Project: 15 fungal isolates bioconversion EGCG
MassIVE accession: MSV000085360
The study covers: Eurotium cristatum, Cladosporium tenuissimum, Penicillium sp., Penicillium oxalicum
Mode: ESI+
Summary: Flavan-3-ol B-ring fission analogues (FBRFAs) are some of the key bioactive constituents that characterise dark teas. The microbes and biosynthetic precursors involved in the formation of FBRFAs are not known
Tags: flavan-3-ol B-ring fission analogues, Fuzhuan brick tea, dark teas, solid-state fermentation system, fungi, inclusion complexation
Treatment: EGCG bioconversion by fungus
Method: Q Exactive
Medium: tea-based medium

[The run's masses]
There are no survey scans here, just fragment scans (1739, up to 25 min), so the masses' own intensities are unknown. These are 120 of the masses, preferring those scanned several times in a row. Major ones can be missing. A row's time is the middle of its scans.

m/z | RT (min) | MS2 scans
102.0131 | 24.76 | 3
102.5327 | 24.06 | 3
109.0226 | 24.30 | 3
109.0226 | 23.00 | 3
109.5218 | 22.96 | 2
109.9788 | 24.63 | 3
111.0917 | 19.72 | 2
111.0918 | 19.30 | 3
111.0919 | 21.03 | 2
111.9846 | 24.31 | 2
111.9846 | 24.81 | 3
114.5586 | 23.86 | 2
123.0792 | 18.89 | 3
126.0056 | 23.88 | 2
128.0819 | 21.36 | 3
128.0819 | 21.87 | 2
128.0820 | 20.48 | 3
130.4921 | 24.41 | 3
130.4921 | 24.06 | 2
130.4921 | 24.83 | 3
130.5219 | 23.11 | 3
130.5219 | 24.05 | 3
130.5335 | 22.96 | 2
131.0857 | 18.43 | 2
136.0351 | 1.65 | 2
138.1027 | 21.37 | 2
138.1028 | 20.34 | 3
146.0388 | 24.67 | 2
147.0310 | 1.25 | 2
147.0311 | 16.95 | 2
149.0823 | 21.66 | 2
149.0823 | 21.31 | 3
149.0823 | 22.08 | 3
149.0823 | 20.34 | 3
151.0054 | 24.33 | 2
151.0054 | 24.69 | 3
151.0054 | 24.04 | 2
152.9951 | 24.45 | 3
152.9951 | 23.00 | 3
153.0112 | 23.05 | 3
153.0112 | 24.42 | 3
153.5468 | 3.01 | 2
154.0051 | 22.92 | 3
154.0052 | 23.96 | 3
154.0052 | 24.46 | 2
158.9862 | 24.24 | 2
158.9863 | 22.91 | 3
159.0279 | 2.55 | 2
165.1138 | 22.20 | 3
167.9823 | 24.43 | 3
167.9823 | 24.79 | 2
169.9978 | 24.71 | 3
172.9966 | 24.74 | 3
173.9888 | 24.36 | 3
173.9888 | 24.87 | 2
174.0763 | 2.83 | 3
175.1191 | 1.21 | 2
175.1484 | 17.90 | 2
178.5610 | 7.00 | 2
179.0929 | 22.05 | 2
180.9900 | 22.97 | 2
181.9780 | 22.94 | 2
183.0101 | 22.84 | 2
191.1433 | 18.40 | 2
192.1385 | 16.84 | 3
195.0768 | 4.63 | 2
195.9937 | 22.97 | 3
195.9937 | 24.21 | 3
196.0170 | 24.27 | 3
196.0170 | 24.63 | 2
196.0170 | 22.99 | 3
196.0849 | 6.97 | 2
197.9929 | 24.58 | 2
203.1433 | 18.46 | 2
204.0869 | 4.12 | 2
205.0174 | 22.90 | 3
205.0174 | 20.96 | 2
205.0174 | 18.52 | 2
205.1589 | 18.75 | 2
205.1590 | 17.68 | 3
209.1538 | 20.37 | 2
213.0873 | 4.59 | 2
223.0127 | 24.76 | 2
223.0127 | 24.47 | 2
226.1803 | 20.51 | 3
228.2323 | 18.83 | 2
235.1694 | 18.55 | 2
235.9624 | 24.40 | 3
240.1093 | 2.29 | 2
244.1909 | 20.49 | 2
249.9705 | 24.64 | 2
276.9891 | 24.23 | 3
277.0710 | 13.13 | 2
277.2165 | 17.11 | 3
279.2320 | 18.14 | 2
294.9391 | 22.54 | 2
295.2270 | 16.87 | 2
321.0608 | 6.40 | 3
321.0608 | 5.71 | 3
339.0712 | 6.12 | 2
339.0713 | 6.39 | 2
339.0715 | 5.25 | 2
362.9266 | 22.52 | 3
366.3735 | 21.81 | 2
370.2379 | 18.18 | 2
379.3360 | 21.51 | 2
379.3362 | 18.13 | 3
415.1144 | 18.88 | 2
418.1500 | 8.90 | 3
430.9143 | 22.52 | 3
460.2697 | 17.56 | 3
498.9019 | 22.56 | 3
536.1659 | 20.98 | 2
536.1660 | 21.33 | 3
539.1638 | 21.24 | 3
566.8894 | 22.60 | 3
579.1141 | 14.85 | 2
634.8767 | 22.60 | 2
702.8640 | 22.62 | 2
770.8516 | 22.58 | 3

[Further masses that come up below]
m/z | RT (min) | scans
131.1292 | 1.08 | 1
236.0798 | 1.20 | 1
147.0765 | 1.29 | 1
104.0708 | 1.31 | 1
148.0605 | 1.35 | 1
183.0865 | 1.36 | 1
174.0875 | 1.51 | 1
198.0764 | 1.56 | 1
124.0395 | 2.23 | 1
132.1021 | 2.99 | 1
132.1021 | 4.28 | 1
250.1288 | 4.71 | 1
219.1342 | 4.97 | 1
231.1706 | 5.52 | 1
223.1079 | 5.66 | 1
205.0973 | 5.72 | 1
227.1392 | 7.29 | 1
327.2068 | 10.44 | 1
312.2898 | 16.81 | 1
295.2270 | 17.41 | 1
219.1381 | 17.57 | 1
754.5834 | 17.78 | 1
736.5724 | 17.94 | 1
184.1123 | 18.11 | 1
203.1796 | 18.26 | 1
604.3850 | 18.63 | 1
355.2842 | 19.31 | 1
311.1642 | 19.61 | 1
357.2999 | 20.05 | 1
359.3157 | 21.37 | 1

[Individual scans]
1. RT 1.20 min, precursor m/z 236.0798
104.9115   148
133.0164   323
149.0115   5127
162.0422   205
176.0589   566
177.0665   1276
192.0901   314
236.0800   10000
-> Tentatively Hercynine, C[N+](C)(C)C(Cc1cnc[nH]1)C(=O)[O-] (C9H15N3O2, [M+K]+). Another ion of the same compound would help confirm this. Confidence 0.65.
Annotated peaks: 236.0800: precursor | 192.0901: C8H15KN3+ (CO2 lost) | 176.0589: C7H11KN3+ (C2H4O2 lost) | 149.0115: C5H6KN2O+ (C4H9NO lost) | 133.0164: C5H6KN2+

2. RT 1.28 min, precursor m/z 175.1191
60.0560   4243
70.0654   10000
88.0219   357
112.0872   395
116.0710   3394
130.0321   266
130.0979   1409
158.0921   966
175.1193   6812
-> [M+H]+, C6H14N4O2, N=C(N)NCCCC(N)C(=O)O, Arginine [level 2].
Annotated peaks: 175.1193: precursor | 158.0921: C6H12N3O2+ (NH3 lost) | 130.0979: C5H12N3O+ (CH3NO lost) | 116.0710: C5H10NO2+ (piece *CCCC(N)C(=O)O) | 112.0872: C5H10N3+ (CH5NO2 lost) | 70.0654: C4H8N+

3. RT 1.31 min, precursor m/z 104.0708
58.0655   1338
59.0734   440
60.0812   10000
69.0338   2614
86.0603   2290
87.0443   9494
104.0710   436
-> Tentatively gamma-Aminobutyric acid, NCCCC(=O)O (C4H9NO2, [M+H]+). Confidence 0.58.
Chance of each structure for C4H9NO2 [M+H]+: gamma-Aminobutyric acid, NCCCC(=O)O: 58% | 3-Aminobutanoic acid, CC(N)CC(=O)O: 4% | none of these: 38%
Annotated peaks: 104.0710: precursor | 87.0443: C4H7O2+ (NH3 lost) | 86.0603: C4H8NO+ (H2O lost) | 69.0338: C4H5O+ (H2O + NH3 lost) | 60.0812: C3H10N+ (CO2 lost) | 58.0655: C3H8N+ (CH2O2 lost)

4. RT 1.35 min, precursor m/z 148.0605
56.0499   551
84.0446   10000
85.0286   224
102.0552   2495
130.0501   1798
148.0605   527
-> glutamic acid, C5H9NO4, [M+H]+, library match (level 2). SMILES NC(CCC(=O)O)C(=O)O Regioisomers cannot be ruled out by MS2.
Annotated peaks: 148.0605: precursor | 130.0501: C5H8NO3+ (H2O lost) | 102.0552: C4H8NO2+ (CH2O2 lost) | 85.0286: C4H5O2+ (CH5NO2 lost) | 84.0446: C4H6NO+ (CH2O2 + H2O lost) | 56.0499: C3H6N+ (C2H4O4 lost)

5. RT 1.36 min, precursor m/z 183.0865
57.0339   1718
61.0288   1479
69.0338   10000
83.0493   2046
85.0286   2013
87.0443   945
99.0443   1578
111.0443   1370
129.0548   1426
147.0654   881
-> Formula C6H14O6, ion [M+H]+. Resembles Mannitol (OC(CO)C(O)C(O)C(O)CO) but not peak for peak; possibly an isomer.
Annotated peaks: 147.0654: C6H11O4+ (2 H2O lost) | 129.0548: C6H9O3+ (3 H2O lost) | 111.0443: C6H7O2+ | 99.0443: C5H7O2+ | 87.0443: C4H7O2+ | 85.0286: C4H5O2+ | 83.0493: C5H7O+ | 69.0338: C4H5O+ | 61.0288: C2H5O2+ | 57.0339: C3H5O+

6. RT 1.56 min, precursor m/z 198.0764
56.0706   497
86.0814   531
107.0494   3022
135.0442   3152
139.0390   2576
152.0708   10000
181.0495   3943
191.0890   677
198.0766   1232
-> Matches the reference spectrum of dopa. Formula C9H11NO4, ion [M+H]+, structure NC(Cc1ccc(O)c(O)c1)C(=O)O.
Annotated peaks: 198.0766: precursor | 181.0495: C9H9O4+ (NH3 lost) | 152.0708: C8H10NO2+ (CH2O2 lost) | 139.0390: C7H7O3+ (C2H5NO lost) | 135.0442: C8H7O2+ (CH5NO2 lost) | 107.0494: C7H7O+ (C2H5NO3 lost)

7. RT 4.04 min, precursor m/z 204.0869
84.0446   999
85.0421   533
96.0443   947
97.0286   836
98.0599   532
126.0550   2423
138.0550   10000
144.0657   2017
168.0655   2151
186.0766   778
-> Level 2: N-acetylglucosamine | C8H15NO6 | [M+H-H2O]+ | CC(=O)NC1C(O)OC(CO)C(O)C1O The isomer N-Acetyl-D-Mannosamine (CC(=O)NC(C=O)C(O)C(O)C(O)CO) fits about as well.
Annotated peaks: 186.0766: C8H12NO4+ (H2O lost) | 168.0655: C8H10NO3+ (2 H2O lost) | 144.0657: C6H10NO3+ (C2H4O2 lost) | 138.0550: C7H8NO2+ | 126.0550: C6H8NO2+ (C2H6O3 lost) | 98.0599: C5H8NO+ | 97.0286: C5H5O2+ | 96.0443: C5H6NO+ | 84.0446: C4H6NO+

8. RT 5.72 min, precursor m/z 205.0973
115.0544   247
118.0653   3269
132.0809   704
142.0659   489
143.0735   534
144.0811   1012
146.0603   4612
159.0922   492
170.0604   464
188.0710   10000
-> [M+H]+, C11H12N2O2, NC(Cc1c[nH]c2ccccc12)C(=O)O, Tryptophan [level 2] A positional isomer or stereoisomer could give the same spectrum.
Annotated peaks: 188.0710: C11H10NO2+ (NH3 lost) | 170.0604: C11H8NO+ (H2O + NH3 lost) | 159.0922: C10H11N2+ tryptophan immonium | 146.0603: C9H8NO+ (C2H5NO lost) | 144.0811: C10H10N+ (CH3NO2 lost) | 142.0659: C10H8N+ (CH5NO2 lost) | 132.0809: C9H10N+ (piece *Cc1c[nH]c2ccccc12) | 118.0653: C8H8N+ (piece *c1c[nH]c2ccccc12) | 115.0544: C9H7+ (C2H6N2O2 lost)

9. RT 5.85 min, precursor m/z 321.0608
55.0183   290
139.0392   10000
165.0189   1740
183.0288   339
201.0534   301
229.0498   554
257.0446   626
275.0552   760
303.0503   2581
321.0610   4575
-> [M+H]+, C15H12O8, O=C1C(O)c2c(O)cc(O)cc2OC1c1cc(O)c(O)c(O)c1, Dihydromyricetin [level 2] Regioisomers cannot be ruled out by MS2.
Annotated peaks: 321.0610: precursor | 303.0503: C15H11O7+ (H2O lost) | 275.0552: C14H11O6+ (CH2O2 lost) | 257.0446: C14H9O5+ (CH2O2 + H2O lost) | 229.0498: C13H9O4+ (C2H4O4 lost) | 183.0288: C8H7O5+ | 165.0189: C8H5O4+ | 139.0392: C7H7O3+ | 55.0183: C3H3O+

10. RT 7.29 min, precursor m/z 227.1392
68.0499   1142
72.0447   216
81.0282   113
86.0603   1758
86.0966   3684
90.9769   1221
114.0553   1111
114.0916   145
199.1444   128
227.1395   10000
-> Tentatively cyclo(L-Leu-L-4-Hyp), CC(C)CC1NC(=O)C2CC(O)CN2C1=O or a related isomer (C11H18N2O3, [M+H]+). Confidence 0.69.
Chance of each structure for C11H18N2O3 [M+H]+: cyclo(L-Leu-L-4-Hyp), CC(C)CC1NC(=O)C2CC(O)CN2C1=O: 41% | CC(C)CC1NC(=O)C2C(O)CCN2C1=O: 26% | CCC(C)C1NC(=O)C2C(O)CCN2C1=O: 5% | CCC(C)C1NC(=O)C2CCC(O)N2C1=O: 4% | CC(C)CC1N=C(O)C2CCC(O)N2C1=O: 3% | none of these: 21%
Annotated peaks: 227.1395: precursor | 114.0553: C5H8NO2+ | 86.0966: C5H12N+ | 86.0603: C4H8NO+ | 72.0447: C3H6NO+ | 68.0499: C4H6N+

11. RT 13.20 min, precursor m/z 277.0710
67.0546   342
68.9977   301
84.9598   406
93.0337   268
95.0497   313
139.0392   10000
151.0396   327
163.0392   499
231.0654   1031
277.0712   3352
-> Putatively teadenol A (C14H12O6, [M+H]+): c1c(O)cc(O)c2c1OC1C(=C)C=C(C(=O)O)OC1C2 Stereochemistry is not determined.
Annotated peaks: 277.0712: precursor | 231.0654: C13H11O4+ (CH2O2 lost) | 163.0392: C9H7O3+ | 151.0396: C8H7O3+ | 139.0392: C7H7O3+ | 95.0497: C6H7O+ | 93.0337: C6H5O+ | 68.9977: C3HO2+ | 67.0546: C5H7+

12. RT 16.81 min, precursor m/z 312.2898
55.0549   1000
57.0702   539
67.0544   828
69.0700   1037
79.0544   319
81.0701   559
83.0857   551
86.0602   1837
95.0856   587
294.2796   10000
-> A weak lead: SPB 19:2;O2, C19H37NO2, [M+H]+. Confidence 0.84.
Annotated peaks: 294.2796: C19H36NO+ (H2O lost) | 95.0856: C7H11+ | 86.0602: C4H8NO+ | 83.0857: C6H11+ | 81.0701: C6H9+ | 69.0700: C5H9+ | 67.0544: C5H7+ | 57.0702: C4H9+ | 55.0549: C4H7+

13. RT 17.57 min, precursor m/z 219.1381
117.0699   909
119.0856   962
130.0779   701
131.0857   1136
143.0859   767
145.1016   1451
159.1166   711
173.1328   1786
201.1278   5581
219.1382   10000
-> Tentatively Pterosin B, Cc1cc2c(c(C)c1CCO)C(=O)C(C)C2 or a related isomer (C14H18O2, [M+H]+). Confidence 0.62.
Chance of each structure for C14H18O2 [M+H]+: Pterosin B, Cc1cc2c(c(C)c1CCO)C(=O)C(C)C2: 45% | 5-ethyl-3-hydroxy-3,8-dimethyl-1,2-dihydroazulen-6-one, CCc1cc2c(c(C)cc1=O)CCC2(C)O: 3% | none of these: 52%
Annotated peaks: 219.1382: precursor | 201.1278: C14H17O+ (H2O lost) | 173.1328: C13H17+ (CH2O2 lost) | 159.1166: C12H15+ (C2H4O2 lost) | 145.1016: C11H13+ (C3H6O2 lost) | 143.0859: C11H11+ (C3H8O2 lost) | 131.0857: C10H11+ (C4H8O2 lost) | 130.0779: C10H10+• | 119.0856: C9H11+ | 117.0699: C9H9+

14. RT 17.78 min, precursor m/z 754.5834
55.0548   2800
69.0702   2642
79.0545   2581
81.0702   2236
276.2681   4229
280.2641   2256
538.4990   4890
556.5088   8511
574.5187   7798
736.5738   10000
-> [M+H]+ of HexCer 37:3;O3, C43H79NO9. Confidence 0.92.
Annotated peaks: 736.5738: C43H78NO8+ (H2O lost) | 556.5088: C37H66NO2+ | 280.2641: C18H34NO+ | 81.0702: C6H9+ | 79.0545: C6H7+ | 69.0702: C5H9+ | 55.0548: C4H7+

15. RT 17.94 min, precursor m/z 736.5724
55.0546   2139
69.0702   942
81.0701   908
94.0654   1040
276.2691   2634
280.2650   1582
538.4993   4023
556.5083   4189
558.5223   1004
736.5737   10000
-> Probably HexCer 37:4;O2, C43H77NO8, as [M+H]+. Confidence 0.71.
Annotated peaks: 736.5737: precursor | 538.4993: C37H64NO+ | 280.2650: C18H34NO+ | 276.2691: C19H34N+ | 94.0654: C6H8N+ | 81.0701: C6H9+ | 69.0702: C5H9+ | 55.0546: C4H7+

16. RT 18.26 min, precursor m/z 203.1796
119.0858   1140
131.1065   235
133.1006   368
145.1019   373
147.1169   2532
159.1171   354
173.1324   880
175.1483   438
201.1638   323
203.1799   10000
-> Tentatively 2,6-di-tert-butyl-4-methylphenol, Cc1cc(C(C)(C)C)c(O)c(C(C)(C)C)c1 (C15H24O, [M+H-H2O]+). Confidence 0.56.
Chance of each structure for C15H24O [M+H-H2O]+: 2,6-di-tert-butyl-4-methylphenol, Cc1cc(C(C)(C)C)c(O)c(C(C)(C)C)c1: 56% | none of these: 44%
Annotated peaks: 203.1799: precursor | 175.1483: C13H19+ (C2H4 lost) | 173.1324: C13H17+ (C2H6 lost) | 159.1171: C12H15+ (C3H8 lost) | 147.1169: C11H15+ (C4H8 lost) | 145.1019: C11H13+ (C4H10 lost) | 133.1006: C10H13+ (C5H10 lost) | 119.0858: C9H11+ (C6H12 lost)

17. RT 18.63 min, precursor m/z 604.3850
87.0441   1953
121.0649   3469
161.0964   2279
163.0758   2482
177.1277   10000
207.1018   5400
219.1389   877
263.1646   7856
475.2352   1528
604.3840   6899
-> Likely Cc1cc(CCC(=O)OCCOCCOCCOC(=O)CCc2cc(C)c(O)c(C(C)(C)C)c2)cc(C(C)(C)C)c1O (C34H50O8, [M+NH4]+). Confidence 0.83.
Chance of each structure for C34H50O8 [M+NH4]+: Cc1cc(CCC(=O)OCCOCCOCCOC(=O)CCc2cc(C)c(O)c(C(C)(C)C)c2)cc(C(C)(C)C)c1O: 83% | none of these: 17%
Annotated peaks: 604.3840: precursor | 263.1646: C16H23O3+ (piece *CCOC(=O)CCc1cc(C)c(O)c(C(C)(C)C)c1) | 219.1389: C14H19O2+ (piece *C(=O)CCc1cc(C)c(O)c(C(C)(C)C)c1) | 207.1018: C12H15O3+ | 177.1277: C12H17O+ (piece *Cc1cc(C)c(O)c(C(C)(C)C)c1) | 163.0758: C10H11O2+ | 161.0964: C11H13O+ | 121.0649: C8H9O+ | 87.0441: C4H7O2+

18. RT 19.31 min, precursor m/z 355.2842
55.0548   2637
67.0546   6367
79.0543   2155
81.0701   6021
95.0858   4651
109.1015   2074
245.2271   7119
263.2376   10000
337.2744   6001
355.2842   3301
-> Level 3: C21H38O4 | [M+H]+ | MG 18:2 or isomer. Double-bond position and branching are not determined.
Annotated peaks: 355.2842: precursor | 337.2744: C21H37O3+ (H2O lost) | 263.2376: C18H31O+ (C3H8O3 lost) | 245.2271: C18H29+ | 109.1015: C8H13+ | 95.0858: C7H11+ | 81.0701: C6H9+ | 79.0543: C6H7+

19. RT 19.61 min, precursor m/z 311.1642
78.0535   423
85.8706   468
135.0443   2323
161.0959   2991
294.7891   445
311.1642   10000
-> Tentatively Avobenzone, COc1ccc(C(=O)CC(=O)c2ccc(C(C)(C)C)cc2)cc1 (C20H22O3, [M+H]+). Confidence 0.66. Class: Linear 1,3-diarylpropanoids.
Chance of each structure for C20H22O3 [M+H]+: Avobenzone, COc1ccc(C(=O)CC(=O)c2ccc(C(C)(C)C)cc2)cc1: 66% | 1-(3-tert-butylphenyl)-3-(4-methoxyphenyl)propane-1,3-dione, COc1ccc(C(=O)CC(=O)c2cccc(C(C)(C)C)c2)cc1: 4% | none of these: 30%
Annotated peaks: 311.1642: precursor | 161.0959: C11H13O+ | 135.0443: C8H7O2+

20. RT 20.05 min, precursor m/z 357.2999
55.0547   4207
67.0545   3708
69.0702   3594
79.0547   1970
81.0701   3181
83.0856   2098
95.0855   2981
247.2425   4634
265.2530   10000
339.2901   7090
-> [M+H]+ of MG 18:1, C21H40O4. Confidence 0.99.
Annotated peaks: 339.2901: C21H39O3+ (H2O lost) | 265.2530: C18H33O+ (C3H8O3 lost) | 247.2425: C18H31+ | 95.0855: C7H11+ | 83.0856: C6H11+ | 81.0701: C6H9+ | 79.0547: C6H7+ | 69.0702: C5H9+ | 67.0545: C5H7+ | 55.0547: C4H7+

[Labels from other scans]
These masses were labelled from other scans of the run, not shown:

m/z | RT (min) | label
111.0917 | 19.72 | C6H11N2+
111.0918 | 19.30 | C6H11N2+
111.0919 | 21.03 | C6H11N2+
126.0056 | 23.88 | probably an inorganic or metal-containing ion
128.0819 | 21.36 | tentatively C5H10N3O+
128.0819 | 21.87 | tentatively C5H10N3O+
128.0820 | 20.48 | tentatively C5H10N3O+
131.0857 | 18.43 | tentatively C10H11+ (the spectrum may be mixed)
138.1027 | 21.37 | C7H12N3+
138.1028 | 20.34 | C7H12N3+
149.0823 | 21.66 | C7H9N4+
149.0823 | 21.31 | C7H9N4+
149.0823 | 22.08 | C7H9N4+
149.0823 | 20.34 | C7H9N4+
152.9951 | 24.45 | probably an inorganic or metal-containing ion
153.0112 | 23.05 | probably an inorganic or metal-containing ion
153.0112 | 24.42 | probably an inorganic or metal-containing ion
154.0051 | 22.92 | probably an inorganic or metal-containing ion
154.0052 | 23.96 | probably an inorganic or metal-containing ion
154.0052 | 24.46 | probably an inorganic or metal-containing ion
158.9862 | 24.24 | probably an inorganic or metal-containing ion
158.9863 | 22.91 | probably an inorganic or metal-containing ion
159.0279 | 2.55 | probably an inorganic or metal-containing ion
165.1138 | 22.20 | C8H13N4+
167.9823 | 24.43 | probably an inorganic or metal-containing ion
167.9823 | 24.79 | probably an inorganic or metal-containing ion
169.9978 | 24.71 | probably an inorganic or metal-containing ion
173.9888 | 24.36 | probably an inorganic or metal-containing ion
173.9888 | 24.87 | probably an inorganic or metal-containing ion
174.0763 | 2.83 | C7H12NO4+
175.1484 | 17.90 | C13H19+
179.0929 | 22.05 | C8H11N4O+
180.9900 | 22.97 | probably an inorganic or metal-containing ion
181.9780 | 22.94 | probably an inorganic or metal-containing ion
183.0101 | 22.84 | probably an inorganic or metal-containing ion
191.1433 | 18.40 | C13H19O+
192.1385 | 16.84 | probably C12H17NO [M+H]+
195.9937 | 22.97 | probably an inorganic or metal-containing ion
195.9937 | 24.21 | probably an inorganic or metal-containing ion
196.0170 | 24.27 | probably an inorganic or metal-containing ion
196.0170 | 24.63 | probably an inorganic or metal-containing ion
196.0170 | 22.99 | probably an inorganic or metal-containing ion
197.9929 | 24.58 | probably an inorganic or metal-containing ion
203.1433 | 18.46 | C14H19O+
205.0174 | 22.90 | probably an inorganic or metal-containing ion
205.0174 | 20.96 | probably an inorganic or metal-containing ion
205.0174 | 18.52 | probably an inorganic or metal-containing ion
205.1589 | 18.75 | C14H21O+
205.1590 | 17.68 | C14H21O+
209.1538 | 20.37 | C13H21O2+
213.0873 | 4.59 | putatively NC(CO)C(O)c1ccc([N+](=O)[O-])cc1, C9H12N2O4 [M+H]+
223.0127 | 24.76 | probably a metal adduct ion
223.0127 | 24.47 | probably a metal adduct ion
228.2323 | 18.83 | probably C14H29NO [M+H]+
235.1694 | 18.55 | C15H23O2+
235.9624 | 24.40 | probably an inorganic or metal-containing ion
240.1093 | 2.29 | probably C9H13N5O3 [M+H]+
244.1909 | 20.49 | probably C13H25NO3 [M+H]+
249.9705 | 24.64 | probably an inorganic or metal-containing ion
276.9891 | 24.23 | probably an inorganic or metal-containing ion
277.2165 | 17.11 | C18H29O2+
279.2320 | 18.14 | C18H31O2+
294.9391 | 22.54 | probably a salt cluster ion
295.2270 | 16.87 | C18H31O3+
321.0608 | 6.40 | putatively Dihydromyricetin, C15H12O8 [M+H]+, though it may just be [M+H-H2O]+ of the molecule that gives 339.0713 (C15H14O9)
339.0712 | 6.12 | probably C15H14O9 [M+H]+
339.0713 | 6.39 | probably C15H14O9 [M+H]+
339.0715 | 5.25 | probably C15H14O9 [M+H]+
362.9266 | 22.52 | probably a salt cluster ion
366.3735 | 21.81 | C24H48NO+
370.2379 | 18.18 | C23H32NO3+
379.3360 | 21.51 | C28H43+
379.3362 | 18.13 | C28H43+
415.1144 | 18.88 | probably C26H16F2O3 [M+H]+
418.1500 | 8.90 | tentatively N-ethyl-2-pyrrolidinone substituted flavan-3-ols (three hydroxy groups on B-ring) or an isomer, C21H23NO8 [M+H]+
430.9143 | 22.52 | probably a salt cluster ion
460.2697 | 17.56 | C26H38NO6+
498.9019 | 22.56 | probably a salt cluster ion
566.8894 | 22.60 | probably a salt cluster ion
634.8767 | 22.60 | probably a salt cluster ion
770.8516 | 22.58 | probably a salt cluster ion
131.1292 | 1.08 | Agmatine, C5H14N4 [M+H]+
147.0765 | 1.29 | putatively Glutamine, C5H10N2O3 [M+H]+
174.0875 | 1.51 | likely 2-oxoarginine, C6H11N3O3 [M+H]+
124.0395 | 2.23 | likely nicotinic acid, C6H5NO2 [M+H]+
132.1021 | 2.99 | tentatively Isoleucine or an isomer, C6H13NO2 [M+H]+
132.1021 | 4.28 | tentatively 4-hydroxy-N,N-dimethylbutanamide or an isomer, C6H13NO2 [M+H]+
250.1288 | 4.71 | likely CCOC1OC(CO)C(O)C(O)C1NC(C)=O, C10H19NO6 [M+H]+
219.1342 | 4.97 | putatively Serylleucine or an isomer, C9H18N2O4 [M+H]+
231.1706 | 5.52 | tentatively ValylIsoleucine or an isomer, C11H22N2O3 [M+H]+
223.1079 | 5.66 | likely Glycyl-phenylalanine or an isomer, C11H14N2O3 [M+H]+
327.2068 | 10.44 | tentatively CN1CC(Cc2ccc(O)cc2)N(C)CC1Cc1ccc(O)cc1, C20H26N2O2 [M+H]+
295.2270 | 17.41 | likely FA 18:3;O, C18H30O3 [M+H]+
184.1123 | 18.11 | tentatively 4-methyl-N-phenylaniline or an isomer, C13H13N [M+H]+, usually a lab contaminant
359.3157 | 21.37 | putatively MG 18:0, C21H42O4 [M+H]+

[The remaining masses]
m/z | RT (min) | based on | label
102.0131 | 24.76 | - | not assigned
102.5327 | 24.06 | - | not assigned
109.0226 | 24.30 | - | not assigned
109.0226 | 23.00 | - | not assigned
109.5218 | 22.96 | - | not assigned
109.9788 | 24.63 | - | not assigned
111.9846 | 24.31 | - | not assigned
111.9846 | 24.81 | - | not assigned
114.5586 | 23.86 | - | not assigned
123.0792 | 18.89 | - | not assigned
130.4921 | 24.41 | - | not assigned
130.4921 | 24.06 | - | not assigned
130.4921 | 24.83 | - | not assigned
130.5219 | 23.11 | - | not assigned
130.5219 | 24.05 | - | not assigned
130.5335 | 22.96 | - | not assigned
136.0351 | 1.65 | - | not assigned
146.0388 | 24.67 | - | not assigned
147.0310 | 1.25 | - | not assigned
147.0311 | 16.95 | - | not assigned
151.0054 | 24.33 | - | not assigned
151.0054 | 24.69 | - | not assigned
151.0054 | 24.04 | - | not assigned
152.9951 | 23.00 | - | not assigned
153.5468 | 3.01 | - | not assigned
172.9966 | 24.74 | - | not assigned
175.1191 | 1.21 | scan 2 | putatively Arginine, C6H14N4O2 [M+H]+
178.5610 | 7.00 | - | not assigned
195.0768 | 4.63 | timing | probably [M+H-H2O]+ of the molecule that gives 213.0873 (putatively NC(CO)C(O)c1ccc([N+](=O)[O-])cc1)
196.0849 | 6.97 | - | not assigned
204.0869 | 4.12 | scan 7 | putatively N-acetylglucosamine or an isomer, C8H15NO6 [M+H-H2O]+
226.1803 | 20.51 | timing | probably [M+H-H2O]+ of the molecule that gives 244.1909 (C13H25NO3)
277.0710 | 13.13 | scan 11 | putatively teadenol A, C14H12O6 [M+H]+
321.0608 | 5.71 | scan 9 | putatively Dihydromyricetin, C15H12O8 [M+H]+
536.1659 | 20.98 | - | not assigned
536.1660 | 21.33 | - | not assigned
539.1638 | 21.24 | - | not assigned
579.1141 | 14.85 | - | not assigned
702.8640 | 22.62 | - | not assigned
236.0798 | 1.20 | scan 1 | tentatively Hercynine, C9H15N3O2 [M+K]+
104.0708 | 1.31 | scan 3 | tentatively gamma-Aminobutyric acid, C4H9NO2 [M+H]+
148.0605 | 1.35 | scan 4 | putatively glutamic acid, C5H9NO4 [M+H]+
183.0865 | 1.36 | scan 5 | tentatively Mannitol or an isomer, C6H14O6 [M+H]+
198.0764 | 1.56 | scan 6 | putatively dopa, C9H11NO4 [M+H]+
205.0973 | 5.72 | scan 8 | putatively Tryptophan, C11H12N2O2 [M+H]+
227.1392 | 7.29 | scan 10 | tentatively cyclo(L-Leu-L-4-Hyp) or an isomer, C11H18N2O3 [M+H]+
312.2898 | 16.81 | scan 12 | tentatively SPB 19:2;O2, C19H37NO2 [M+H]+
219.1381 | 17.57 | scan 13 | tentatively Pterosin B or an isomer, C14H18O2 [M+H]+
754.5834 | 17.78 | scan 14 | HexCer 37:3;O3, C43H79NO9 [M+H]+
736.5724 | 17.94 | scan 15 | likely HexCer 37:4;O2, C43H77NO8 [M+H]+
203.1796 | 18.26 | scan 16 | tentatively 2,6-di-tert-butyl-4-methylphenol, C15H24O [M+H-H2O]+, usually a lab contaminant
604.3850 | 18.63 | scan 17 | likely Cc1cc(CCC(=O)OCCOCCOCCOC(=O)CCc2cc(C)c(O)c(C(C)(C)C)c2)cc(C(C)(C)C)c1O, C34H50O8 [M+NH4]+, usually a lab contaminant
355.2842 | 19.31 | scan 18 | tentatively MG 18:2 or an isomer, C21H38O4 [M+H]+
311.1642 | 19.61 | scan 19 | tentatively Avobenzone, C20H22O3 [M+H]+
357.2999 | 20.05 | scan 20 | MG 18:1, C21H40O4 [M+H]+

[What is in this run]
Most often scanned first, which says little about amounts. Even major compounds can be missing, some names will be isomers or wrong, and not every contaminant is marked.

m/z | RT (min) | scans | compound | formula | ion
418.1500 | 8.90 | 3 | tentatively N-ethyl-2-pyrrolidinone substituted flavan-3-ols (three hydroxy groups on B-ring) or an isomer | C21H23NO8 | [M+H]+
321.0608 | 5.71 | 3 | putatively Dihydromyricetin | C15H12O8 | [M+H]+
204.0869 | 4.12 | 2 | putatively N-acetylglucosamine or an isomer | C8H15NO6 | [M+H-H2O]+
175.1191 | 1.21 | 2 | putatively Arginine | C6H14N4O2 | [M+H]+
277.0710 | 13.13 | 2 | putatively teadenol A | C14H12O6 | [M+H]+
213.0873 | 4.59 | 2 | putatively NC(CO)C(O)c1ccc([N+](=O)[O-])cc1 | C9H12N2O4 | [M+H]+
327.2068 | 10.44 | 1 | tentatively CN1CC(Cc2ccc(O)cc2)N(C)CC1Cc1ccc(O)cc1 | C20H26N2O2 | [M+H]+
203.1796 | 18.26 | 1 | tentatively 2,6-di-tert-butyl-4-methylphenol, usually a lab contaminant | C15H24O | [M+H-H2O]+
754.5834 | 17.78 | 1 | HexCer 37:3;O3 | C43H79NO9 | [M+H]+
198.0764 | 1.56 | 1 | putatively dopa | C9H11NO4 | [M+H]+
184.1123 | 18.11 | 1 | tentatively 4-methyl-N-phenylaniline or an isomer, usually a lab contaminant | C13H13N | [M+H]+
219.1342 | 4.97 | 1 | putatively Serylleucine or an isomer | C9H18N2O4 | [M+H]+
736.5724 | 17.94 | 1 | likely HexCer 37:4;O2 | C43H77NO8 | [M+H]+
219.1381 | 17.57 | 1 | tentatively Pterosin B or an isomer | C14H18O2 | [M+H]+
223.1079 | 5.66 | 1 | likely Glycyl-phenylalanine or an isomer | C11H14N2O3 | [M+H]+
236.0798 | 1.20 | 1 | tentatively Hercynine | C9H15N3O2 | [M+K]+
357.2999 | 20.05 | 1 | MG 18:1 | C21H40O4 | [M+H]+
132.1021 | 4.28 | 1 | tentatively 4-hydroxy-N,N-dimethylbutanamide or an isomer | C6H13NO2 | [M+H]+
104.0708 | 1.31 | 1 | tentatively gamma-Aminobutyric acid | C4H9NO2 | [M+H]+
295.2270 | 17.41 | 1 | likely FA 18:3;O | C18H30O3 | [M+H]+
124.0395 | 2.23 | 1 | likely nicotinic acid | C6H5NO2 | [M+H]+
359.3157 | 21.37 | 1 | putatively MG 18:0 | C21H42O4 | [M+H]+
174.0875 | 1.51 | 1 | likely 2-oxoarginine | C6H11N3O3 | [M+H]+
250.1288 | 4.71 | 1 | likely CCOC1OC(CO)C(O)C(O)C1NC(C)=O | C10H19NO6 | [M+H]+
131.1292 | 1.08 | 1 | Agmatine | C5H14N4 | [M+H]+
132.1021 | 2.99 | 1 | tentatively Isoleucine or an isomer | C6H13NO2 | [M+H]+
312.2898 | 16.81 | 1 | tentatively SPB 19:2;O2 | C19H37NO2 | [M+H]+
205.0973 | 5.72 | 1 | putatively Tryptophan | C11H12N2O2 | [M+H]+
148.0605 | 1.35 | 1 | putatively glutamic acid | C5H9NO4 | [M+H]+
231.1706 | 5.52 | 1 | tentatively ValylIsoleucine or an isomer | C11H22N2O3 | [M+H]+
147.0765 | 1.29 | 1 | putatively Glutamine | C5H10N2O3 | [M+H]+
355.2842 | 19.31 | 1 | tentatively MG 18:2 or an isomer | C21H38O4 | [M+H]+
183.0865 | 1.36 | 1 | tentatively Mannitol or an isomer | C6H14O6 | [M+H]+
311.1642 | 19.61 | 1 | tentatively Avobenzone | C20H22O3 | [M+H]+
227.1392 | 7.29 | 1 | tentatively cyclo(L-Leu-L-4-Hyp) or an isomer | C11H18N2O3 | [M+H]+
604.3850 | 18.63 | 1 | likely Cc1cc(CCC(=O)OCCOCCOCCOC(=O)CCc2cc(C)c(O)c(C(C)(C)C)c2)cc(C(C)(C)C)c1O, usually a lab contaminant | C34H50O8 | [M+NH4]+